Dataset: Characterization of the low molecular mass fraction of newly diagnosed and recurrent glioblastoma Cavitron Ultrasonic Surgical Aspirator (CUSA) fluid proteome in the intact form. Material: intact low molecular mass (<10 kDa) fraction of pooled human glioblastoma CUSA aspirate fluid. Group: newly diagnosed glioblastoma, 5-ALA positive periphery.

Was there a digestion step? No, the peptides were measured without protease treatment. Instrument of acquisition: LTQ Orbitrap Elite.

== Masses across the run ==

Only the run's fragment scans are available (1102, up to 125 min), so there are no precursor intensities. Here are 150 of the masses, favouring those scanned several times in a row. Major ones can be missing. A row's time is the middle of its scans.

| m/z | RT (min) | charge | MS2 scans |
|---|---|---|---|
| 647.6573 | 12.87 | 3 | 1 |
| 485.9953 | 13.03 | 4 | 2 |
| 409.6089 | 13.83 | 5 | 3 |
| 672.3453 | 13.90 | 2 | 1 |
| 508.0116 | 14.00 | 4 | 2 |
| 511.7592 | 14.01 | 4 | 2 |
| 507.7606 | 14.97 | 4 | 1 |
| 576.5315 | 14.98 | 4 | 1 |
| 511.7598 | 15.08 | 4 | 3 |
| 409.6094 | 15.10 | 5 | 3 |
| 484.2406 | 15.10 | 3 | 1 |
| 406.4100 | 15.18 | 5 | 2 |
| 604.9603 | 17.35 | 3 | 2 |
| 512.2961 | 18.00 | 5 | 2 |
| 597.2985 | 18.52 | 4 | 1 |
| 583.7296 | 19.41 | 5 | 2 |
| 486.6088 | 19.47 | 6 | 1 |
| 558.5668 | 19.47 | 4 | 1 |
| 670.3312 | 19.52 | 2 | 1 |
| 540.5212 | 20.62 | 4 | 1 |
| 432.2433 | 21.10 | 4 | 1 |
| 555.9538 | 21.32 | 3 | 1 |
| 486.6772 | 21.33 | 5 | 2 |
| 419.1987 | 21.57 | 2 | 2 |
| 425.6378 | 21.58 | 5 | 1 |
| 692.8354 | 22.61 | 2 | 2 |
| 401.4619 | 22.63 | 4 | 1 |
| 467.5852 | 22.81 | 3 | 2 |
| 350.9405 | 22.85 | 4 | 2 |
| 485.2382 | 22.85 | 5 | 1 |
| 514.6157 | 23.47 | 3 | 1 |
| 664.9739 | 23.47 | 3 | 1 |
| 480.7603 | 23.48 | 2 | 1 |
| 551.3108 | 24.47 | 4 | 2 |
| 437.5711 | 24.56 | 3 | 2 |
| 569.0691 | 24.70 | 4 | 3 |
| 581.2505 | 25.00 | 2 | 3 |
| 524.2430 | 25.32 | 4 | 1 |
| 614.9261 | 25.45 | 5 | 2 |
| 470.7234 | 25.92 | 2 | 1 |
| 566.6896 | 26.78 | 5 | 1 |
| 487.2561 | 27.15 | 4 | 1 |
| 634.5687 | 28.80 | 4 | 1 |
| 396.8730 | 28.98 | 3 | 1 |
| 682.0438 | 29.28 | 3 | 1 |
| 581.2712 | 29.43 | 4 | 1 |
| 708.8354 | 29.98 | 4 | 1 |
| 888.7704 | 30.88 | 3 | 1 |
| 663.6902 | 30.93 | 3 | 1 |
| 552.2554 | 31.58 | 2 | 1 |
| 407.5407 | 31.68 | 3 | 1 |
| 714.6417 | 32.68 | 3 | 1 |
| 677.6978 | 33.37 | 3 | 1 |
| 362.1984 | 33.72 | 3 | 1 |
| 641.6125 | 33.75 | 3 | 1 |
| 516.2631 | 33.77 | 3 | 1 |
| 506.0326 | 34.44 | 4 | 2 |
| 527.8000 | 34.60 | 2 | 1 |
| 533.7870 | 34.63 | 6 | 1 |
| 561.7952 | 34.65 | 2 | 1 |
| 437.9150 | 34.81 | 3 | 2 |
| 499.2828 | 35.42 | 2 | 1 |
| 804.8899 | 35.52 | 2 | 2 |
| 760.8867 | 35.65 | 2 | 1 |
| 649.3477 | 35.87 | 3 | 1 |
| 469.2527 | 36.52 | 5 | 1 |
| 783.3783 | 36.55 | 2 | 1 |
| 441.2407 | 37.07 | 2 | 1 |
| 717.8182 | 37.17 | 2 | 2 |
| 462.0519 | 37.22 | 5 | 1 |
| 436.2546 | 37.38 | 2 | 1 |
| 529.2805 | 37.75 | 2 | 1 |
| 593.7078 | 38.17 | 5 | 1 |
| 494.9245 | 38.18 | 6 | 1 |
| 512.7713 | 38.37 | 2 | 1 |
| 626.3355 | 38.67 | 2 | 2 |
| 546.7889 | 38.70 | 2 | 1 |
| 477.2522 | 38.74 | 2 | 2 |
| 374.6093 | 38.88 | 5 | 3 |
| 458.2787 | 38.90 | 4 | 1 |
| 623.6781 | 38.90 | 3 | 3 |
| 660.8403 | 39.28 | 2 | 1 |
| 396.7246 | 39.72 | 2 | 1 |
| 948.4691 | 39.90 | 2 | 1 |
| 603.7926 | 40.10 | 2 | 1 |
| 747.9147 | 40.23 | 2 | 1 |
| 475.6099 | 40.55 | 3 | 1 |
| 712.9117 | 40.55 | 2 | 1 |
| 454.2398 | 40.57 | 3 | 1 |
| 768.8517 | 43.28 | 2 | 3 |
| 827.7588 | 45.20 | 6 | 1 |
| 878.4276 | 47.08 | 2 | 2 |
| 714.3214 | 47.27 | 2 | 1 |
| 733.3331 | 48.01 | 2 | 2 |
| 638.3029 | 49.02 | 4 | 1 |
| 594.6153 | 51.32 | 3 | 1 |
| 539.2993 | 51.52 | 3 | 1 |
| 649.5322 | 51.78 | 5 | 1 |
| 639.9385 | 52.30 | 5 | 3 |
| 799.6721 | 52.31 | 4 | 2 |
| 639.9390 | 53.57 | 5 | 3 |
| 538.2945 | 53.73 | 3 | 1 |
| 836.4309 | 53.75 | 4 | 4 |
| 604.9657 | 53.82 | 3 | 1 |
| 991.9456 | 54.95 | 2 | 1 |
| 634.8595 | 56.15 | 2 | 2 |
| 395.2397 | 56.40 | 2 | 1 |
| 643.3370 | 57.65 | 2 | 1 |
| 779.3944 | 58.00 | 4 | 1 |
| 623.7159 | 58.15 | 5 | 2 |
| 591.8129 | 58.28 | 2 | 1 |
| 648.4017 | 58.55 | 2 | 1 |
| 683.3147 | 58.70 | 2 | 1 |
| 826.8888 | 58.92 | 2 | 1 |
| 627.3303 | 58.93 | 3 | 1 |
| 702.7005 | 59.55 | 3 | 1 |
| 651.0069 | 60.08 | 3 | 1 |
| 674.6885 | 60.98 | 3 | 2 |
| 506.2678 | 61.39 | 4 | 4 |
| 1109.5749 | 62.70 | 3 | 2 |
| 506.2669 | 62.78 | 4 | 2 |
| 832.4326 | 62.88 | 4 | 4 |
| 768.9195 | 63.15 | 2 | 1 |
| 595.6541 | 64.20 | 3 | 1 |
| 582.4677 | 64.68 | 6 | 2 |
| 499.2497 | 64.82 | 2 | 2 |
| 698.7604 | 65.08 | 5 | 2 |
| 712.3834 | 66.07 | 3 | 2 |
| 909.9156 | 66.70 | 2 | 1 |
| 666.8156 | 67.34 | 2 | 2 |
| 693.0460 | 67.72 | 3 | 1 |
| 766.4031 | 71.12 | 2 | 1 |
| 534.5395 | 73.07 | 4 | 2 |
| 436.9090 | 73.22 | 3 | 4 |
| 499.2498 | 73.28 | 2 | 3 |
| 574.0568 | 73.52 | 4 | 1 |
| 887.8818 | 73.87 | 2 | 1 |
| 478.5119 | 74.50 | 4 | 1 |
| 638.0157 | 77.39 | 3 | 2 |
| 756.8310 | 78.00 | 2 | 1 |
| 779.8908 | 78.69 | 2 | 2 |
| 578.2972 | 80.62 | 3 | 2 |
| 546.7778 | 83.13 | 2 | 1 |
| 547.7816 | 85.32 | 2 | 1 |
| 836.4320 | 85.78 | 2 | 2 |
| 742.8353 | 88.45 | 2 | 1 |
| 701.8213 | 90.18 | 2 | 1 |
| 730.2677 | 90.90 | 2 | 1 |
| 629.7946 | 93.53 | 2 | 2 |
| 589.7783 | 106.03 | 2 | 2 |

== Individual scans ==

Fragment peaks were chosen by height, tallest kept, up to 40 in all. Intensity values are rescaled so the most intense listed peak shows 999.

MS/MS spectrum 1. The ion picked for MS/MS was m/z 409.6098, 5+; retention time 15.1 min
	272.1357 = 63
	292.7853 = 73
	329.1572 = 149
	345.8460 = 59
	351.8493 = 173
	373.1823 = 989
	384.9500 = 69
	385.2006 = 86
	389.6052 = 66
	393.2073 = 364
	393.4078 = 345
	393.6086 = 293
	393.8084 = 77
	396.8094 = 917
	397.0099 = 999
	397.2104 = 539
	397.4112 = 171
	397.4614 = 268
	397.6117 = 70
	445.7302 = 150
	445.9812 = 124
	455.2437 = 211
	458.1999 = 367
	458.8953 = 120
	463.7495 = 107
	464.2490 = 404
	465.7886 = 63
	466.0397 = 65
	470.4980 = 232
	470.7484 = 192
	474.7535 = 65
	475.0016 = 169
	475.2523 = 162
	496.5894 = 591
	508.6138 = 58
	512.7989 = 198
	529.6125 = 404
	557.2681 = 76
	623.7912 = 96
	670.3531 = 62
Peptide: RDGEVIKESKQEHKDVM(+15.99)
Confidence: 80%
Alternatives: RDGEVIKESKQEH(+15.99)KDVM [5%]
The peaks do not settle the modification site.
Assigned peaks (first sequence): 272.1357 b2 | 329.1572 b3 | 373.1823 y9^3 | 396.8094 p-64^5 | 397.0099 p-64^5 M+1 | 397.2104 p-64^5 M+2 | 397.4112 p-64^5 M+3 | 455.2437 b8-18^2 | 458.1999 b4 | 458.8953 y11^3 | 464.2490 b8^2 | 496.5894 y12^3 | 529.6125 y13^3 | 557.2681 b5 | 623.7912 y10^2 | 670.3531 b6

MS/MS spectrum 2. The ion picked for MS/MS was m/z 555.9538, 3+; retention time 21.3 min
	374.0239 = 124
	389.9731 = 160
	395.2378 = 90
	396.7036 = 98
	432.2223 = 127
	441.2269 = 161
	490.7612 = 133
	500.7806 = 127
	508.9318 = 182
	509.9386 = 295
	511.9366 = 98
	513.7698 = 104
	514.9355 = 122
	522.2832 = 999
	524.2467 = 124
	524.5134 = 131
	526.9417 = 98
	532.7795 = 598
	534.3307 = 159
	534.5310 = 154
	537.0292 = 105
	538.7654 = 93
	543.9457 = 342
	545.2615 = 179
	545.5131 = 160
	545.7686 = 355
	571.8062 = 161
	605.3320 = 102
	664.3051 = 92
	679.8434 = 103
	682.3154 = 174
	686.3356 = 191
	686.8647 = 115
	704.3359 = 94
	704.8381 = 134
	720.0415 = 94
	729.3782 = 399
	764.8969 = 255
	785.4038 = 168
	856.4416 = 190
Peptide: HAVSEGTKAVTKYTSS
Confidence: 99%
Assigned peaks: 396.7036 b8-18^2 | 432.2223 b9-18^2 | 441.2269 b9^2 | 490.7612 b10^2 | 524.2467 b5 | 571.8062 y11^2 | 605.3320 b12^2 | 664.3051 b7-18 | 679.8434 y13^2 | 682.3154 b7 | 686.3356 y6 | 686.8647 b13^2 | 729.3782 y14^2 | 764.8969 y15^2 | 785.4038 y7 | 856.4416 y8

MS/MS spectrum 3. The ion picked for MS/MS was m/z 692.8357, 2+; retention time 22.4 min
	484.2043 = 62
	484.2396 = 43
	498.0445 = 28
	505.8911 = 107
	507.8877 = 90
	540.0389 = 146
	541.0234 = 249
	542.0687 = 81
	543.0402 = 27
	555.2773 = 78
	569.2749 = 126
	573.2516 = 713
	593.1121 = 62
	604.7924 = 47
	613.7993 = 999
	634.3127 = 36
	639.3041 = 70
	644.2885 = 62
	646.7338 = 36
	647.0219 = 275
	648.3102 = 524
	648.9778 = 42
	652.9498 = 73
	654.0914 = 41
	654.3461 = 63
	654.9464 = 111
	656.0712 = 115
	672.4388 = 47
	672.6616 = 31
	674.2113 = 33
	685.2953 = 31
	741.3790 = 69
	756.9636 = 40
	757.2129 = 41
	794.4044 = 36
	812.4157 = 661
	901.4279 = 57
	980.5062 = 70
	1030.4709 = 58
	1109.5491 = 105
Peptide: ASPVEKEAPAEGEA
Confidence: 99%
Assigned peaks: 484.2043 internal PAEGE | 484.2396 b5 | 555.2773 b11^2 | 573.2516 y6 | 604.7924 y12-18^2 | 613.7993 y12^2 | 639.3041 b13-18^2 | 644.2885 y7 | 648.3102 b13^2 | 654.3461 internal PVEKEA | 741.3790 b7 | 794.4044 b8-18 | 812.4157 b8 | 901.4279 y9 | 980.5062 b10 | 1030.4709 y10 | 1109.5491 b11

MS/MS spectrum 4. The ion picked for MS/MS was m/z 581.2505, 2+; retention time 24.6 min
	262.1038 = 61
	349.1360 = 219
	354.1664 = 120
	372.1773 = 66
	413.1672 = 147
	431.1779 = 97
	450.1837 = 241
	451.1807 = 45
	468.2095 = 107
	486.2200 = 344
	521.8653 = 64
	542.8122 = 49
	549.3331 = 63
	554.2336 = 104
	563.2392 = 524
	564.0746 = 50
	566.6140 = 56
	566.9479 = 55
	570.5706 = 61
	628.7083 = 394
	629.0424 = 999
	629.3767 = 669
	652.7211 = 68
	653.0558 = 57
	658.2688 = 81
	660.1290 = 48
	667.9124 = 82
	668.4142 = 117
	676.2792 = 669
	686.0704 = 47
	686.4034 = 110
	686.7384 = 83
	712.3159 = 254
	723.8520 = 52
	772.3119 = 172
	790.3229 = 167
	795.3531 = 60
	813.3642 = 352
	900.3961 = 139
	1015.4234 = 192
Peptide: EIENPETSDQ
Confidence: 99%
Assigned peaks: 262.1038 y2 | 349.1360 y3 | 354.1664 b3-18 | 372.1773 b3 | 450.1837 y4 | 468.2095 b4-18 | 486.2200 b4 | 658.2688 y6-18 | 676.2792 y6 | 712.3159 b6 | 772.3119 y7-18 | 790.3229 y7 | 795.3531 b7-18 | 813.3642 b7 | 900.3961 b8 | 1015.4234 b9

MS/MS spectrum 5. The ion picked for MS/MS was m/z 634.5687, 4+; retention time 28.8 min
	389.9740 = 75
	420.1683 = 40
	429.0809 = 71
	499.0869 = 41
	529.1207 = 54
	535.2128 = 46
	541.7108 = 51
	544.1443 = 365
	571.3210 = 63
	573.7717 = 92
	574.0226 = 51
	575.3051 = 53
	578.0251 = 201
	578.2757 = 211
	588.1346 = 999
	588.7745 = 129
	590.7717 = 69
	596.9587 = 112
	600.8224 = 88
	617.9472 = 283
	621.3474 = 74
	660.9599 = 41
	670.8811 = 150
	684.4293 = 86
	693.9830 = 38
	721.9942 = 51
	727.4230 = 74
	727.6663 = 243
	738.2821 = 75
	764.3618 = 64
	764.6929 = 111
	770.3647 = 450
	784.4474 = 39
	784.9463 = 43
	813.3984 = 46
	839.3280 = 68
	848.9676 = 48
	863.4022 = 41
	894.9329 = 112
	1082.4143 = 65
Peptide: LIKTVETRDGQVINETSQHHDD
Confidence: 99%
Assigned peaks: 420.1683 y7^2 | 541.7108 y9^2 | 578.0251 y20^4 | 578.2757 y20^4 M+1 | 617.9472 y16^3 | 621.3474 b11^2 | 660.9599 y17^3 | 670.8811 b12^2 | 684.4293 b6 | 693.9830 y18^3 | 727.4230 b13^2 | 727.6663 y19^3 | 738.2821 y6 | 770.3647 y20^3 | 784.4474 b14^2 | 784.9463 b14^2 M+1 | 839.3280 y7 | 848.9676 b15^2 | 1082.4143 y9

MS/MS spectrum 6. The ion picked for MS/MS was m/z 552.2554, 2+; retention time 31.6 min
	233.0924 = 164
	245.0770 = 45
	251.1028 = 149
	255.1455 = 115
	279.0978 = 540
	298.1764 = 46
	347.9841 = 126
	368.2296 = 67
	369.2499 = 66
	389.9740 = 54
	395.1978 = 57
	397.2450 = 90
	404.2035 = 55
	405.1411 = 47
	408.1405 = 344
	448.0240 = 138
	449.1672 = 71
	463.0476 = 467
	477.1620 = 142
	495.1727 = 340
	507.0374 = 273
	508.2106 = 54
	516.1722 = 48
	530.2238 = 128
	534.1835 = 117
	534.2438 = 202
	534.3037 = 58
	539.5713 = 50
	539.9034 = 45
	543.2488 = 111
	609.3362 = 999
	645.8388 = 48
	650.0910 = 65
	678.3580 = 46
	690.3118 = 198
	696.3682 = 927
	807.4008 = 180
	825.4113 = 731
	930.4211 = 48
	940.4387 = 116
Peptide: YDESGPSIVH
Confidence: 99%
Assigned peaks: 245.0770 internal DE | 251.1028 a2 | 255.1455 y2 | 279.0978 b2 | 298.1764 internal PSI | 368.2296 y3 | 397.2450 internal PSIV | 404.2035 y8-18^2 | 408.1405 b3 | 477.1620 b4-18 | 495.1727 b4 | 534.1835 b5-18 | 534.3037 y5-18 | 543.2488 p-18^2 | 609.3362 y6 | 678.3580 y7-18 | 696.3682 y7 | 807.4008 y8-18 | 825.4113 y8 | 930.4211 b9-18 | 940.4387 y9

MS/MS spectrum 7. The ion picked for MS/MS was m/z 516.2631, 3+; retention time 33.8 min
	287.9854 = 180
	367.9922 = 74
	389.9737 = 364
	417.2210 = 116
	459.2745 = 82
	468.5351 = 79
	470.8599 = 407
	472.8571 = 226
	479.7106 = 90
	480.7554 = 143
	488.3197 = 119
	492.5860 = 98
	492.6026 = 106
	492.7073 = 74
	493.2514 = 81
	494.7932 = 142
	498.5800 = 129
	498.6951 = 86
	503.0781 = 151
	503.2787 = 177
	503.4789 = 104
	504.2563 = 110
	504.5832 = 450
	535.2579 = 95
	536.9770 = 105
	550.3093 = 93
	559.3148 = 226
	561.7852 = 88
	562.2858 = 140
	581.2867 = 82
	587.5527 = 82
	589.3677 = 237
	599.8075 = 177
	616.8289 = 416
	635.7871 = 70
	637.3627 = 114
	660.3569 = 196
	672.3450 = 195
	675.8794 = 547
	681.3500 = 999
Peptide: ANEDEAKAETIRSL
Confidence: 99%
Assigned peaks: 459.2745 y8^2 | 479.7106 b9^2 | 488.3197 y4 | 492.5860 y13^3 | 494.7932 y9^2 | 550.3093 y10-18^2 | 559.3148 y10^2 | 589.3677 y5 | 616.8289 y11^2 | 672.3450 y12-18^2 | 681.3500 y12^2

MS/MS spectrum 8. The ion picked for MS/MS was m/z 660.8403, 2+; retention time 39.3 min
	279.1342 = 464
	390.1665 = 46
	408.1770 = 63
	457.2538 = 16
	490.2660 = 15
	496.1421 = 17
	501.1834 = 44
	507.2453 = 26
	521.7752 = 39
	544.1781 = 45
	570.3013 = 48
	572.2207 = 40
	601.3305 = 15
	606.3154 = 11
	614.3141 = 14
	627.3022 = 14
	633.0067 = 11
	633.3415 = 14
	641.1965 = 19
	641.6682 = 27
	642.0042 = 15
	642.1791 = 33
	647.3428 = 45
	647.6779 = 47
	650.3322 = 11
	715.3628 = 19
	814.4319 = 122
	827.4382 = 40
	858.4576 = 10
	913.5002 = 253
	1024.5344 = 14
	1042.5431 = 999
Peptide: SPKVSDTVVEPY
Confidence: 99%
Assigned peaks: 279.1342 y2 | 390.1665 y3-18 | 408.1770 y3 | 457.2538 b9^2 | 507.2453 y4 | 521.7752 b10^2 | 570.3013 b11^2 | 606.3154 y5 | 614.3141 b6 | 715.3628 b7 | 814.4319 b8 | 913.5002 b9 | 1024.5344 b10-18 | 1042.5431 b10

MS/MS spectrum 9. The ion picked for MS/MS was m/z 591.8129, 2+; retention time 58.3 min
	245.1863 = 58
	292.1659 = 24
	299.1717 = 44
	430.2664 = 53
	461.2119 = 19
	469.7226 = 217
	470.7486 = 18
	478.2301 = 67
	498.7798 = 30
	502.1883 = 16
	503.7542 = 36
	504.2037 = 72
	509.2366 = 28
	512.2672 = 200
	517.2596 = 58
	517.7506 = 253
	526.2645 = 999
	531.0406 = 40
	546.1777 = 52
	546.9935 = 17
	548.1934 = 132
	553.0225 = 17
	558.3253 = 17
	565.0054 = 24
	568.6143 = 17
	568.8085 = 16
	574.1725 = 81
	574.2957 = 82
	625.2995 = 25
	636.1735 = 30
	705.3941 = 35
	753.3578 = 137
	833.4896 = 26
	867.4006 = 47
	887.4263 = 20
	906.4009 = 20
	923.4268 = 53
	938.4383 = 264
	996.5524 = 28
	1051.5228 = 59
Peptide: GEYKFQNALL
Confidence: 99%
Assigned peaks: 245.1863 y2 | 292.1659 internal YK | 299.1717 internal NAL | 430.2664 y4 | 461.2119 internal FQNA | 469.7226 b8^2 | 478.2301 b4 | 498.7798 y8^2 | 517.2596 b9-18^2 | 517.7506 b9-17^2 | 526.2645 b9^2 | 558.3253 y5 | 625.2995 b5 | 705.3941 y6 | 753.3578 b6 | 833.4896 y7 | 867.4006 b7 | 938.4383 b8 | 996.5524 y8 | 1051.5228 b9

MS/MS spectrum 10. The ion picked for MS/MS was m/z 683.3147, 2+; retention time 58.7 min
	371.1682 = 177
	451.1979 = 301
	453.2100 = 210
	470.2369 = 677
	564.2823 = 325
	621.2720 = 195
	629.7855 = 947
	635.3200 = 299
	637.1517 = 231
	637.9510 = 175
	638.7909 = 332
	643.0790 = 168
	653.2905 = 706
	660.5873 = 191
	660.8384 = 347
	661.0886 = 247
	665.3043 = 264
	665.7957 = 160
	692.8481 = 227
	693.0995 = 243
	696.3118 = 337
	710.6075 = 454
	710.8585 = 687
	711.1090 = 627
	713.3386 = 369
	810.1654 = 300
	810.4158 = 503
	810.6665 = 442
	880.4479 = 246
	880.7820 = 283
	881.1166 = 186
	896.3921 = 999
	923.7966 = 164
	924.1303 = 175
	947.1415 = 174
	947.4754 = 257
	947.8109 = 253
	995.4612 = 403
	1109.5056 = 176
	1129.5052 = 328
Peptide: NAANVGWNNSTFA
Confidence: 90%
Assigned peaks: 371.1682 b4 | 453.2100 b5-17 | 470.2369 b5 | 653.2905 y6 | 696.3118 b7-17 | 713.3386 b7 | 896.3921 y8 | 995.4612 y9 | 1109.5056 y10 | 1129.5052 b11

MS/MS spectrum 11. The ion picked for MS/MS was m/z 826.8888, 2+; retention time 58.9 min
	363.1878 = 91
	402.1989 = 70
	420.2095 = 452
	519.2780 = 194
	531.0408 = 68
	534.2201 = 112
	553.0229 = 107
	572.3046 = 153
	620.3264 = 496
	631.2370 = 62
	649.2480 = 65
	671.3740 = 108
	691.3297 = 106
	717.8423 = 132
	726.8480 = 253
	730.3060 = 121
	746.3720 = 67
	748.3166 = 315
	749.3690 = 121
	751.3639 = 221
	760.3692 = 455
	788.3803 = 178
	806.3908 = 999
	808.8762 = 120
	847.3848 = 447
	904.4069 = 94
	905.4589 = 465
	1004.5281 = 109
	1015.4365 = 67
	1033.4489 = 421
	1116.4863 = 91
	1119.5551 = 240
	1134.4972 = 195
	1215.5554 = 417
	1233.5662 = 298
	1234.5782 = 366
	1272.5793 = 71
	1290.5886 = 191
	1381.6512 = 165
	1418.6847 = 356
Peptide: AEAFDDVVGETVGKTD
Confidence: 99%
Assigned peaks: 363.1878 y3 | 402.1989 y4-18 | 420.2095 y4 | 519.2780 y5 | 534.2201 b5 | 620.3264 y6 | 631.2370 b6-18 | 649.2480 b6 | 691.3297 y13^2 | 717.8423 y14-18^2 | 726.8480 y14^2 | 730.3060 b7-18 | 748.3166 b7 | 749.3690 y7 | 751.3639 b15-18^2 | 760.3692 b15^2 | 788.3803 y8-18 | 806.3908 y8 | 847.3848 b8 | 904.4069 b9 | 905.4589 y9 | 1004.5281 y10 | 1015.4365 b10-18 | 1033.4489 b10 | 1116.4863 b11-18 | 1119.5551 y11 | 1134.4972 b11 | 1215.5554 b12-18 | 1233.5662 b12 | 1234.5782 y12 | 1272.5793 b13-18 | 1290.5886 b13 | 1381.6512 y13 | 1418.6847 b14

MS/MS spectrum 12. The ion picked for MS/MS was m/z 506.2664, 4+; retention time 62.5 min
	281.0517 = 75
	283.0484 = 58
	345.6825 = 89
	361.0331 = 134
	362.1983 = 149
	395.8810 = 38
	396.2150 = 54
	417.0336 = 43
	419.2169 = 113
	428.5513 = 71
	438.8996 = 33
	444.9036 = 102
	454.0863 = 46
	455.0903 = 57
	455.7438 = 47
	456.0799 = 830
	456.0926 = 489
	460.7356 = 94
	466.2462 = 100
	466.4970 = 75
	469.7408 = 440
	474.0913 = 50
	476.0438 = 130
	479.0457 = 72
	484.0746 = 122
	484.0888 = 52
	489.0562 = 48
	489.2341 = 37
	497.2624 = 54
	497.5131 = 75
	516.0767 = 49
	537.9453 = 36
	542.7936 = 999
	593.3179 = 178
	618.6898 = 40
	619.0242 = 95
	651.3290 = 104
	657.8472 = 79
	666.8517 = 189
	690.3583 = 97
Peptide: AAHLPAEFTPAVHASLDKF
Confidence: 60%
Assigned peaks: 345.6825 b7^2 | 362.1983 y10^3 | 395.8810 y11^3 | 396.2150 y11^3 M+1 | 419.2169 b8^2 | 444.9036 y12^3 | 460.7356 b9-18^2 | 469.7408 b9^2 | 542.7936 y10^2 | 593.3179 y11^2 | 657.8472 y12-18^2 | 666.8517 y12^2 | 690.3583 b7

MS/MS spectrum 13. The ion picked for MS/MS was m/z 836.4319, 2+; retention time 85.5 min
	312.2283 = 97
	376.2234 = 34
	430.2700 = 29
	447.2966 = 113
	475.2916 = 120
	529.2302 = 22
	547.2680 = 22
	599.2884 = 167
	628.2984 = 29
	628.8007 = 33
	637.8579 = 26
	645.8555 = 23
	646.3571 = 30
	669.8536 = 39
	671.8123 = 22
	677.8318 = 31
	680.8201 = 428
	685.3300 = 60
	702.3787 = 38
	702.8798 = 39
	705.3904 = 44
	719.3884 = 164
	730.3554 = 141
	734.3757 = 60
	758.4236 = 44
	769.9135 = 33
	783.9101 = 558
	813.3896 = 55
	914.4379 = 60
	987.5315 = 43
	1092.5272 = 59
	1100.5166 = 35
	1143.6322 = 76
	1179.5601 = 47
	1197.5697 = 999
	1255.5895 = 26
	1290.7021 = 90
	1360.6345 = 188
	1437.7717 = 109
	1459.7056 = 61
Peptide: LVVYPWTQRFFES
Confidence: 99%
Assigned peaks: 312.2283 b3 | 447.2966 a4 | 475.2916 b4 | 529.2302 y4 | 599.2884 y9^2 | 645.8555 b10^2 | 646.3571 b10^2 M+1 | 671.8123 y10-18^2 | 680.8201 y10^2 | 685.3300 y5 | 719.3884 b11^2 | 730.3554 y11^2 | 758.4236 b6 | 783.9101 b12^2 | 813.3896 y6 | 914.4379 y7 | 987.5315 b8 | 1100.5166 y8 | 1143.6322 b9 | 1179.5601 y9-18 | 1197.5697 y9 | 1290.7021 b10 | 1360.6345 y10 | 1437.7717 b11 | 1459.7056 y11

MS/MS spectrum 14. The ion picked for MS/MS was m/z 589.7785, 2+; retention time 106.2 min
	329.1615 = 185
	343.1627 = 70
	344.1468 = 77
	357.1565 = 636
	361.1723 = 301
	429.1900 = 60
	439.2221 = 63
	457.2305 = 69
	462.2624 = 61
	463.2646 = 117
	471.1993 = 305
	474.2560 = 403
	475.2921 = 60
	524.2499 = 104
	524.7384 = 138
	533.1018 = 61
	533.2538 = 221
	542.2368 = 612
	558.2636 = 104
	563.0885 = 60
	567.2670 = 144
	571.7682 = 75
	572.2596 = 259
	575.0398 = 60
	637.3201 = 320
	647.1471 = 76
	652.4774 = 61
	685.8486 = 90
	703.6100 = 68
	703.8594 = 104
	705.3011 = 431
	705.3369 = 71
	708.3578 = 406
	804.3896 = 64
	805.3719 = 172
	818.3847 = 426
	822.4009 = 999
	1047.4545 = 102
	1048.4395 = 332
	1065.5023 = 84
Peptide: (+42.01)-AGWNAYIDNL
Confidence: 99%
Assigned peaks: 329.1615 a3 | 343.1627 y3-18 | 344.1468 y3-17 | 357.1565 b3 | 361.1723 y3 | 429.1900 internal GWNA | 457.2305 y4-17 | 471.1993 b4 | 474.2560 y4 | 542.2368 b5 | 637.3201 y5 | 705.3011 b6 | 708.3578 y6 | 804.3896 y7-18 | 805.3719 y7-17 | 818.3847 b7 | 822.4009 y7 | 1047.4545 b9 | 1065.5023 y9

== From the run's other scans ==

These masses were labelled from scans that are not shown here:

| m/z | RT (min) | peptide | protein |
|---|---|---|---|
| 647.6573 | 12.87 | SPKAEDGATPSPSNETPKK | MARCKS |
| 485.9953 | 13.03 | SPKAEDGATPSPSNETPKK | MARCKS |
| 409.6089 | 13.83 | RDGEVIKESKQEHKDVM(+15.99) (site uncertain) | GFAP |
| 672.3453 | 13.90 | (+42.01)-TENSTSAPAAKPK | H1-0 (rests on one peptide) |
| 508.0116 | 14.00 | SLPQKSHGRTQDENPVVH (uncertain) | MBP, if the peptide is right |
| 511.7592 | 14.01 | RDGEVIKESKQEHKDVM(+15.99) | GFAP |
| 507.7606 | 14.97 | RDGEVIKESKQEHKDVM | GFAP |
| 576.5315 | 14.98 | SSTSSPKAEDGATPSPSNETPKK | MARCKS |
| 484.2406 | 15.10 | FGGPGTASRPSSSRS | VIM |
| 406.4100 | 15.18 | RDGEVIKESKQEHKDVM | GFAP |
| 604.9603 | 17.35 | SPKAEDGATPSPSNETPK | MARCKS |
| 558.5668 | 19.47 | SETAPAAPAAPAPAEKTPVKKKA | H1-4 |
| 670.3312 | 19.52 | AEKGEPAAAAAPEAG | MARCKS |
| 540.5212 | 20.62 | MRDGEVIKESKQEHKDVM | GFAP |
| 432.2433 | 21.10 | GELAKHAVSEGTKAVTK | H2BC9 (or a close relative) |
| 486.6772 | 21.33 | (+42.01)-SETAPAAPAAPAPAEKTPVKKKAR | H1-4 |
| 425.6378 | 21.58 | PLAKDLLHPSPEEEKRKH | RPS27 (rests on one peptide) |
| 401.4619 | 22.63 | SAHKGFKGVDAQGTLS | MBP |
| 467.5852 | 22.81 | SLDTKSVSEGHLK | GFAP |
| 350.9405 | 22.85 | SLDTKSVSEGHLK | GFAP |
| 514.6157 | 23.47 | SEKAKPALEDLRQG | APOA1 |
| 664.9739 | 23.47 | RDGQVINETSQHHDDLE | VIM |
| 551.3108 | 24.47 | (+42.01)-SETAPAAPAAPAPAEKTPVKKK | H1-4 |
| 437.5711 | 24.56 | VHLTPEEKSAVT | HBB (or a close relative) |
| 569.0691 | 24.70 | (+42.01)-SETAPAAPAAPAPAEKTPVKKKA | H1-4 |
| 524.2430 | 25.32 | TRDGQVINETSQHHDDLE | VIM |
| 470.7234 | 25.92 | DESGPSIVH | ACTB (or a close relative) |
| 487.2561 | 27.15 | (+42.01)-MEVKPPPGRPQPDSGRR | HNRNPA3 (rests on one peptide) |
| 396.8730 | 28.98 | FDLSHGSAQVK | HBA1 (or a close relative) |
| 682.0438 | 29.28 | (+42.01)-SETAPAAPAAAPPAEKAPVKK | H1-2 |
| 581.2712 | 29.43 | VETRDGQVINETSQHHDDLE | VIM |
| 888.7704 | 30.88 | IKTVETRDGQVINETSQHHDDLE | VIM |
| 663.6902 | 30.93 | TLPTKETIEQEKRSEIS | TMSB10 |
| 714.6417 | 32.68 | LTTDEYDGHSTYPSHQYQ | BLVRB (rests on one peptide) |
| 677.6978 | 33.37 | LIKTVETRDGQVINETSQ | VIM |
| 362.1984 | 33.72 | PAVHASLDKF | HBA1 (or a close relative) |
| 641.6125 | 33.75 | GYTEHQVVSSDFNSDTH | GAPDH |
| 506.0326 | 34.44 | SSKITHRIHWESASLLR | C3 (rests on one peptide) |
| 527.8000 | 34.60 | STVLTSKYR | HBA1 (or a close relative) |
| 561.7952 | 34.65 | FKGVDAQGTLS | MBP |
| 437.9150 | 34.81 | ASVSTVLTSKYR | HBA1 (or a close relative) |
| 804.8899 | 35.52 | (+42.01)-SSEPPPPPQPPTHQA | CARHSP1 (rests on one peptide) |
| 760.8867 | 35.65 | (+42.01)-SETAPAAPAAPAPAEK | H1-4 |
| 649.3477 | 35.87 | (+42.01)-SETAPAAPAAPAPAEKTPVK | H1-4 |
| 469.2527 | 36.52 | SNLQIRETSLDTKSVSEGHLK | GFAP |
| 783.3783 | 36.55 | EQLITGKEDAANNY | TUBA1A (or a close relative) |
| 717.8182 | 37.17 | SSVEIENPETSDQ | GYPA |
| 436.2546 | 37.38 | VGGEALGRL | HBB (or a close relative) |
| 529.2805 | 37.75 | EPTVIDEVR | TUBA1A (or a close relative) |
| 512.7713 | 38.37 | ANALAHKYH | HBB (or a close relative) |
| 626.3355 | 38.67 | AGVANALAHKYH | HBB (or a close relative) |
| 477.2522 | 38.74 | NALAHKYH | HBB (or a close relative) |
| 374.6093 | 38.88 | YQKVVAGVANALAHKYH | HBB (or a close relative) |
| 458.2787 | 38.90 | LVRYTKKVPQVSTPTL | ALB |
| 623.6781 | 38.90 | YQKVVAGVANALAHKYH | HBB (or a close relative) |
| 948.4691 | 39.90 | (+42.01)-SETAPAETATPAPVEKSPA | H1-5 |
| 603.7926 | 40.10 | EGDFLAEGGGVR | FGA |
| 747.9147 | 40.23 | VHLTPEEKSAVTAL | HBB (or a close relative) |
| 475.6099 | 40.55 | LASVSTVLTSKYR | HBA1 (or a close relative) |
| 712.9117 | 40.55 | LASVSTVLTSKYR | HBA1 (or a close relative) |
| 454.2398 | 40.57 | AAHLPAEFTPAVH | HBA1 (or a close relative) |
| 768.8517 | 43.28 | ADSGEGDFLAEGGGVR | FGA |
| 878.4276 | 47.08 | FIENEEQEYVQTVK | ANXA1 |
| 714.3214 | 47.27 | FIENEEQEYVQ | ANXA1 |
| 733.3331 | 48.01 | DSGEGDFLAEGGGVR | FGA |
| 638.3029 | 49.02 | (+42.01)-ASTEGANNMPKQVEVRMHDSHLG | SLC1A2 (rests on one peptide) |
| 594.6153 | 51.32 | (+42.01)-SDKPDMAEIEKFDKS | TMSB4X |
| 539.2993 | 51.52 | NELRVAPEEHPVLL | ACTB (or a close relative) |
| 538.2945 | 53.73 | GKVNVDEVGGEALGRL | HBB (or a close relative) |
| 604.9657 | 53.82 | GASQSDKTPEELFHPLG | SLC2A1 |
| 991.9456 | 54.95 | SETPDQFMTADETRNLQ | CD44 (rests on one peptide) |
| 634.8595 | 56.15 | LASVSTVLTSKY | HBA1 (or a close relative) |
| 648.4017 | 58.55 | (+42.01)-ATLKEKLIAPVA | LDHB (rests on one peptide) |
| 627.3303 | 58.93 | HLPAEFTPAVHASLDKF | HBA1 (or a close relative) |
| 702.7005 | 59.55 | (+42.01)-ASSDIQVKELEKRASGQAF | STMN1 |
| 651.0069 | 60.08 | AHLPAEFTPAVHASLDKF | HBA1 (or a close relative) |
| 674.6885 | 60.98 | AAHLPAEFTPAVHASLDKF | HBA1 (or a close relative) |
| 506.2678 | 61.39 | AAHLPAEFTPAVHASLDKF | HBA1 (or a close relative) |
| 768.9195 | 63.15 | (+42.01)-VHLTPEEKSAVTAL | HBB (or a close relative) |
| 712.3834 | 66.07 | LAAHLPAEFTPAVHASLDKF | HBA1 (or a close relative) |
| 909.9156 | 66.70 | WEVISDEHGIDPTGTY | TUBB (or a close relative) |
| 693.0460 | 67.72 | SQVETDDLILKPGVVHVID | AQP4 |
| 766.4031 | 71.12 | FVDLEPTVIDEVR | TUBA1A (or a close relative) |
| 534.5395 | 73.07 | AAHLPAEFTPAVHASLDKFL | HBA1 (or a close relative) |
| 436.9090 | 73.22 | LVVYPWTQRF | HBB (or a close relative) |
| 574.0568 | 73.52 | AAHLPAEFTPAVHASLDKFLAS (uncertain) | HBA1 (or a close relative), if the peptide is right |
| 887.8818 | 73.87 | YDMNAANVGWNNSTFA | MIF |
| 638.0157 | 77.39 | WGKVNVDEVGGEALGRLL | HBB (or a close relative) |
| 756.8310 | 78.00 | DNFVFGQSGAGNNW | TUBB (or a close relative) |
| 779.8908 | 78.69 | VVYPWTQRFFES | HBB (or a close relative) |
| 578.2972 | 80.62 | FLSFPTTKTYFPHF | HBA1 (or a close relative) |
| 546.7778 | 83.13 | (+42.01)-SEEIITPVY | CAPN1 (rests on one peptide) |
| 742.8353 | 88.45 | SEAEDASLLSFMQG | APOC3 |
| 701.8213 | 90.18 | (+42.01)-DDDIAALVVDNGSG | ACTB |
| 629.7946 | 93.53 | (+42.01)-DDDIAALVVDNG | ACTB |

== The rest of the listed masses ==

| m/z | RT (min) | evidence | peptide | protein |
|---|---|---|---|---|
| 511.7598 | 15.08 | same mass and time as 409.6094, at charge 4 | RDGEVIKESKQEHKDVM(+15.99) (site uncertain) | GFAP |
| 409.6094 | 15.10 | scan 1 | RDGEVIKESKQEHKDVM(+15.99) (site uncertain) | GFAP |
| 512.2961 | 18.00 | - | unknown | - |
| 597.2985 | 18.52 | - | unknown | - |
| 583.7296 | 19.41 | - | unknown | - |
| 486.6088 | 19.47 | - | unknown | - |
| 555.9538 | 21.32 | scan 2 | HAVSEGTKAVTKYTSS | H2BC9 (or a close relative) |
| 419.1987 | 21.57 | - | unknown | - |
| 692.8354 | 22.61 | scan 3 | ASPVEKEAPAEGEA | MARCKS |
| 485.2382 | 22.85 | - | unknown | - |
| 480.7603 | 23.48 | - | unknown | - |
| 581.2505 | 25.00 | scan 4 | EIENPETSDQ | GYPA |
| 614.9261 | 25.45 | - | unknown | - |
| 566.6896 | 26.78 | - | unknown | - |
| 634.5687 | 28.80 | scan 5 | LIKTVETRDGQVINETSQHHDD | VIM |
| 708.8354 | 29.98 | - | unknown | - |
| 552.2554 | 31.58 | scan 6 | YDESGPSIVH | ACTB (or a close relative) |
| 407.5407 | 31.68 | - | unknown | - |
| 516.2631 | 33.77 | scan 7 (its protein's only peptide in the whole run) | ANEDEAKAETIRSL | SYN2 (rests on one peptide) |
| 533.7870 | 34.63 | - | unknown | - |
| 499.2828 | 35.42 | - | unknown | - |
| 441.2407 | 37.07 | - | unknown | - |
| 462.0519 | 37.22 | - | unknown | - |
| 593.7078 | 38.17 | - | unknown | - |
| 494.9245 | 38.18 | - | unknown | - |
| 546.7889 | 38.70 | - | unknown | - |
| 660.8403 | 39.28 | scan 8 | SPKVSDTVVEPY | TUBB (or a close relative) |
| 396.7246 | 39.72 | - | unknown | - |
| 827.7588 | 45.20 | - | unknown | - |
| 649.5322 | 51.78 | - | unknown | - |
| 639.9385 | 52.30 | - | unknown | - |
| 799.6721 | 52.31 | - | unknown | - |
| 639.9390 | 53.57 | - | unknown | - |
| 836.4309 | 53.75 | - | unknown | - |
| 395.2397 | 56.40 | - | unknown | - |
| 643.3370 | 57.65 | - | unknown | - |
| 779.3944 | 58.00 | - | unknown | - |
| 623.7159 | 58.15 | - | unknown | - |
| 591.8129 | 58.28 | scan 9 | GEYKFQNALL | ALB |
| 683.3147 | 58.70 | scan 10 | NAANVGWNNSTFA | MIF |
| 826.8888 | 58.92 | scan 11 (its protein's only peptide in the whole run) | AEAFDDVVGETVGKTD | MAP4 (rests on one peptide) |
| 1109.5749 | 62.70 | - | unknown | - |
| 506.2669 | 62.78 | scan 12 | AAHLPAEFTPAVHASLDKF (uncertain) | HBA1 (or a close relative), if the peptide is right |
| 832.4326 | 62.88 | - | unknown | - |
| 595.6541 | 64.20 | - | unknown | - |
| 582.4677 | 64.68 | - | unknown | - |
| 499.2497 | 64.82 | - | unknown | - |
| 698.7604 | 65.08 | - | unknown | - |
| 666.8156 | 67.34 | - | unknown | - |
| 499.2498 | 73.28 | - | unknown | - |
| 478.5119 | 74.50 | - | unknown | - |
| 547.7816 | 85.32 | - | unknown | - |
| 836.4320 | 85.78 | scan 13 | LVVYPWTQRFFES | HBB (or a close relative) |
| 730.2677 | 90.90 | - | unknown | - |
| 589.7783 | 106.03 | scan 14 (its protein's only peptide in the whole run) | (+42.01)-AGWNAYIDNL | PFN1 (rests on one peptide) |

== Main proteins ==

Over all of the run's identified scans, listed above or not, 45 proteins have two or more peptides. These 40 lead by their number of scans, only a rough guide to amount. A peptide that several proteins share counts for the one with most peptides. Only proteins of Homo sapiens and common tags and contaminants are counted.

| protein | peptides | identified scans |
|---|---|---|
| Hemoglobin subunit beta (HBB, P68871) | 35 | 385 |
| Hemoglobin subunit alpha (HBA1, P69905) | 32 | 54 |
| Glial fibrillary acidic protein (GFAP, P14136) | 21 | 47 |
| Histone H1.4 (H1-4, P10412) | 35 | 46 |
| Vimentin (VIM, P08670) | 25 | 30 |
| Myelin basic protein (MBP, P02686) | 22 | 24 |
| Actin, cytoplasmic 1 (ACTB, P60709) | 18 | 19 |
| Thymosin beta-4 (TMSB4X, P62328) | 14 | 19 |
| Fibrinogen alpha chain (FGA, P02671) | 14 | 19 |
| Tubulin alpha-1A chain (TUBA1A, Q71U36) (or a close relative) | 11 | 12 |
| Myristoylated alanine-rich C-kinase substrate (MARCKS, P29966) | 7 | 11 |
| Glyceraldehyde-3-phosphate dehydrogenase (GAPDH, P04406) | 9 | 9 |
| Glycophorin-A (GYPA, P02724) | 5 | 8 |
| Histone H1.5 (H1-5, P16401) | 6 | 7 |
| Non-histone chromosomal protein HMG-17 (HMGN2, P05204) | 4 | 7 |
| Tubulin beta chain (TUBB, P07437) (or a close relative) | 6 | 6 |
| Dihydropyrimidinase-related protein 2 (DPYSL2, Q16555) | 4 | 6 |
| Albumin (ALB, P02768) | 4 | 5 |
| Annexin A1 (ANXA1, P04083) | 4 | 5 |
| Apolipoprotein A-I (APOA1, P02647) | 4 | 5 |
| Macrophage migration inhibitory factor (MIF, P14174) | 2 | 4 |
| Neurogranin (NRGN, Q92686) | 3 | 3 |
| Apolipoprotein C-III (APOC3, P02656) | 3 | 3 |
| Neuromodulin (GAP43, P17677) | 3 | 3 |
| Excitatory amino acid transporter 1 (SLC1A3, P43003) | 3 | 3 |
| Stathmin (STMN1, P16949) | 3 | 3 |
| Solute carrier family 2, facilitated glucose transporter member 1 (SLC2A1, P11166) | 2 | 3 |
| Protein NDRG2 (NDRG2, Q9UN36) | 2 | 3 |
| Hemoglobin subunit alpha (HBA, P01966, Bos taurus), a common contaminant | 2 | 3 |
| Actin, cytoplasmic 2 (ACTG1, P63261) | 2 | 2 |
| CD99 antigen (CD99, P14209) | 2 | 2 |
| Phosphoglycerate kinase 1 (PGK1, P00558) | 2 | 2 |
| Histone H2B type 1-H (H2BC9, Q93079) (or a close relative) | 2 | 2 |
| High mobility group nucleosome-binding domain-containing protein 3 (HMGN3, Q15651) | 2 | 2 |
| High mobility group nucleosome-binding domain-containing protein 4 (HMGN4, O00479) | 2 | 2 |
| Large ribosomal subunit protein eL19 (RPL19, P84098) | 2 | 2 |
| Fibrinogen beta chain (FGB, P02675) | 2 | 2 |
| UV excision repair protein RAD23 homolog A (RAD23A, P54725) | 2 | 2 |
| Aquaporin-4 (AQP4, P55087) | 2 | 2 |
| Large ribosomal subunit protein eL29 (RPL29, P47914) | 2 | 2 |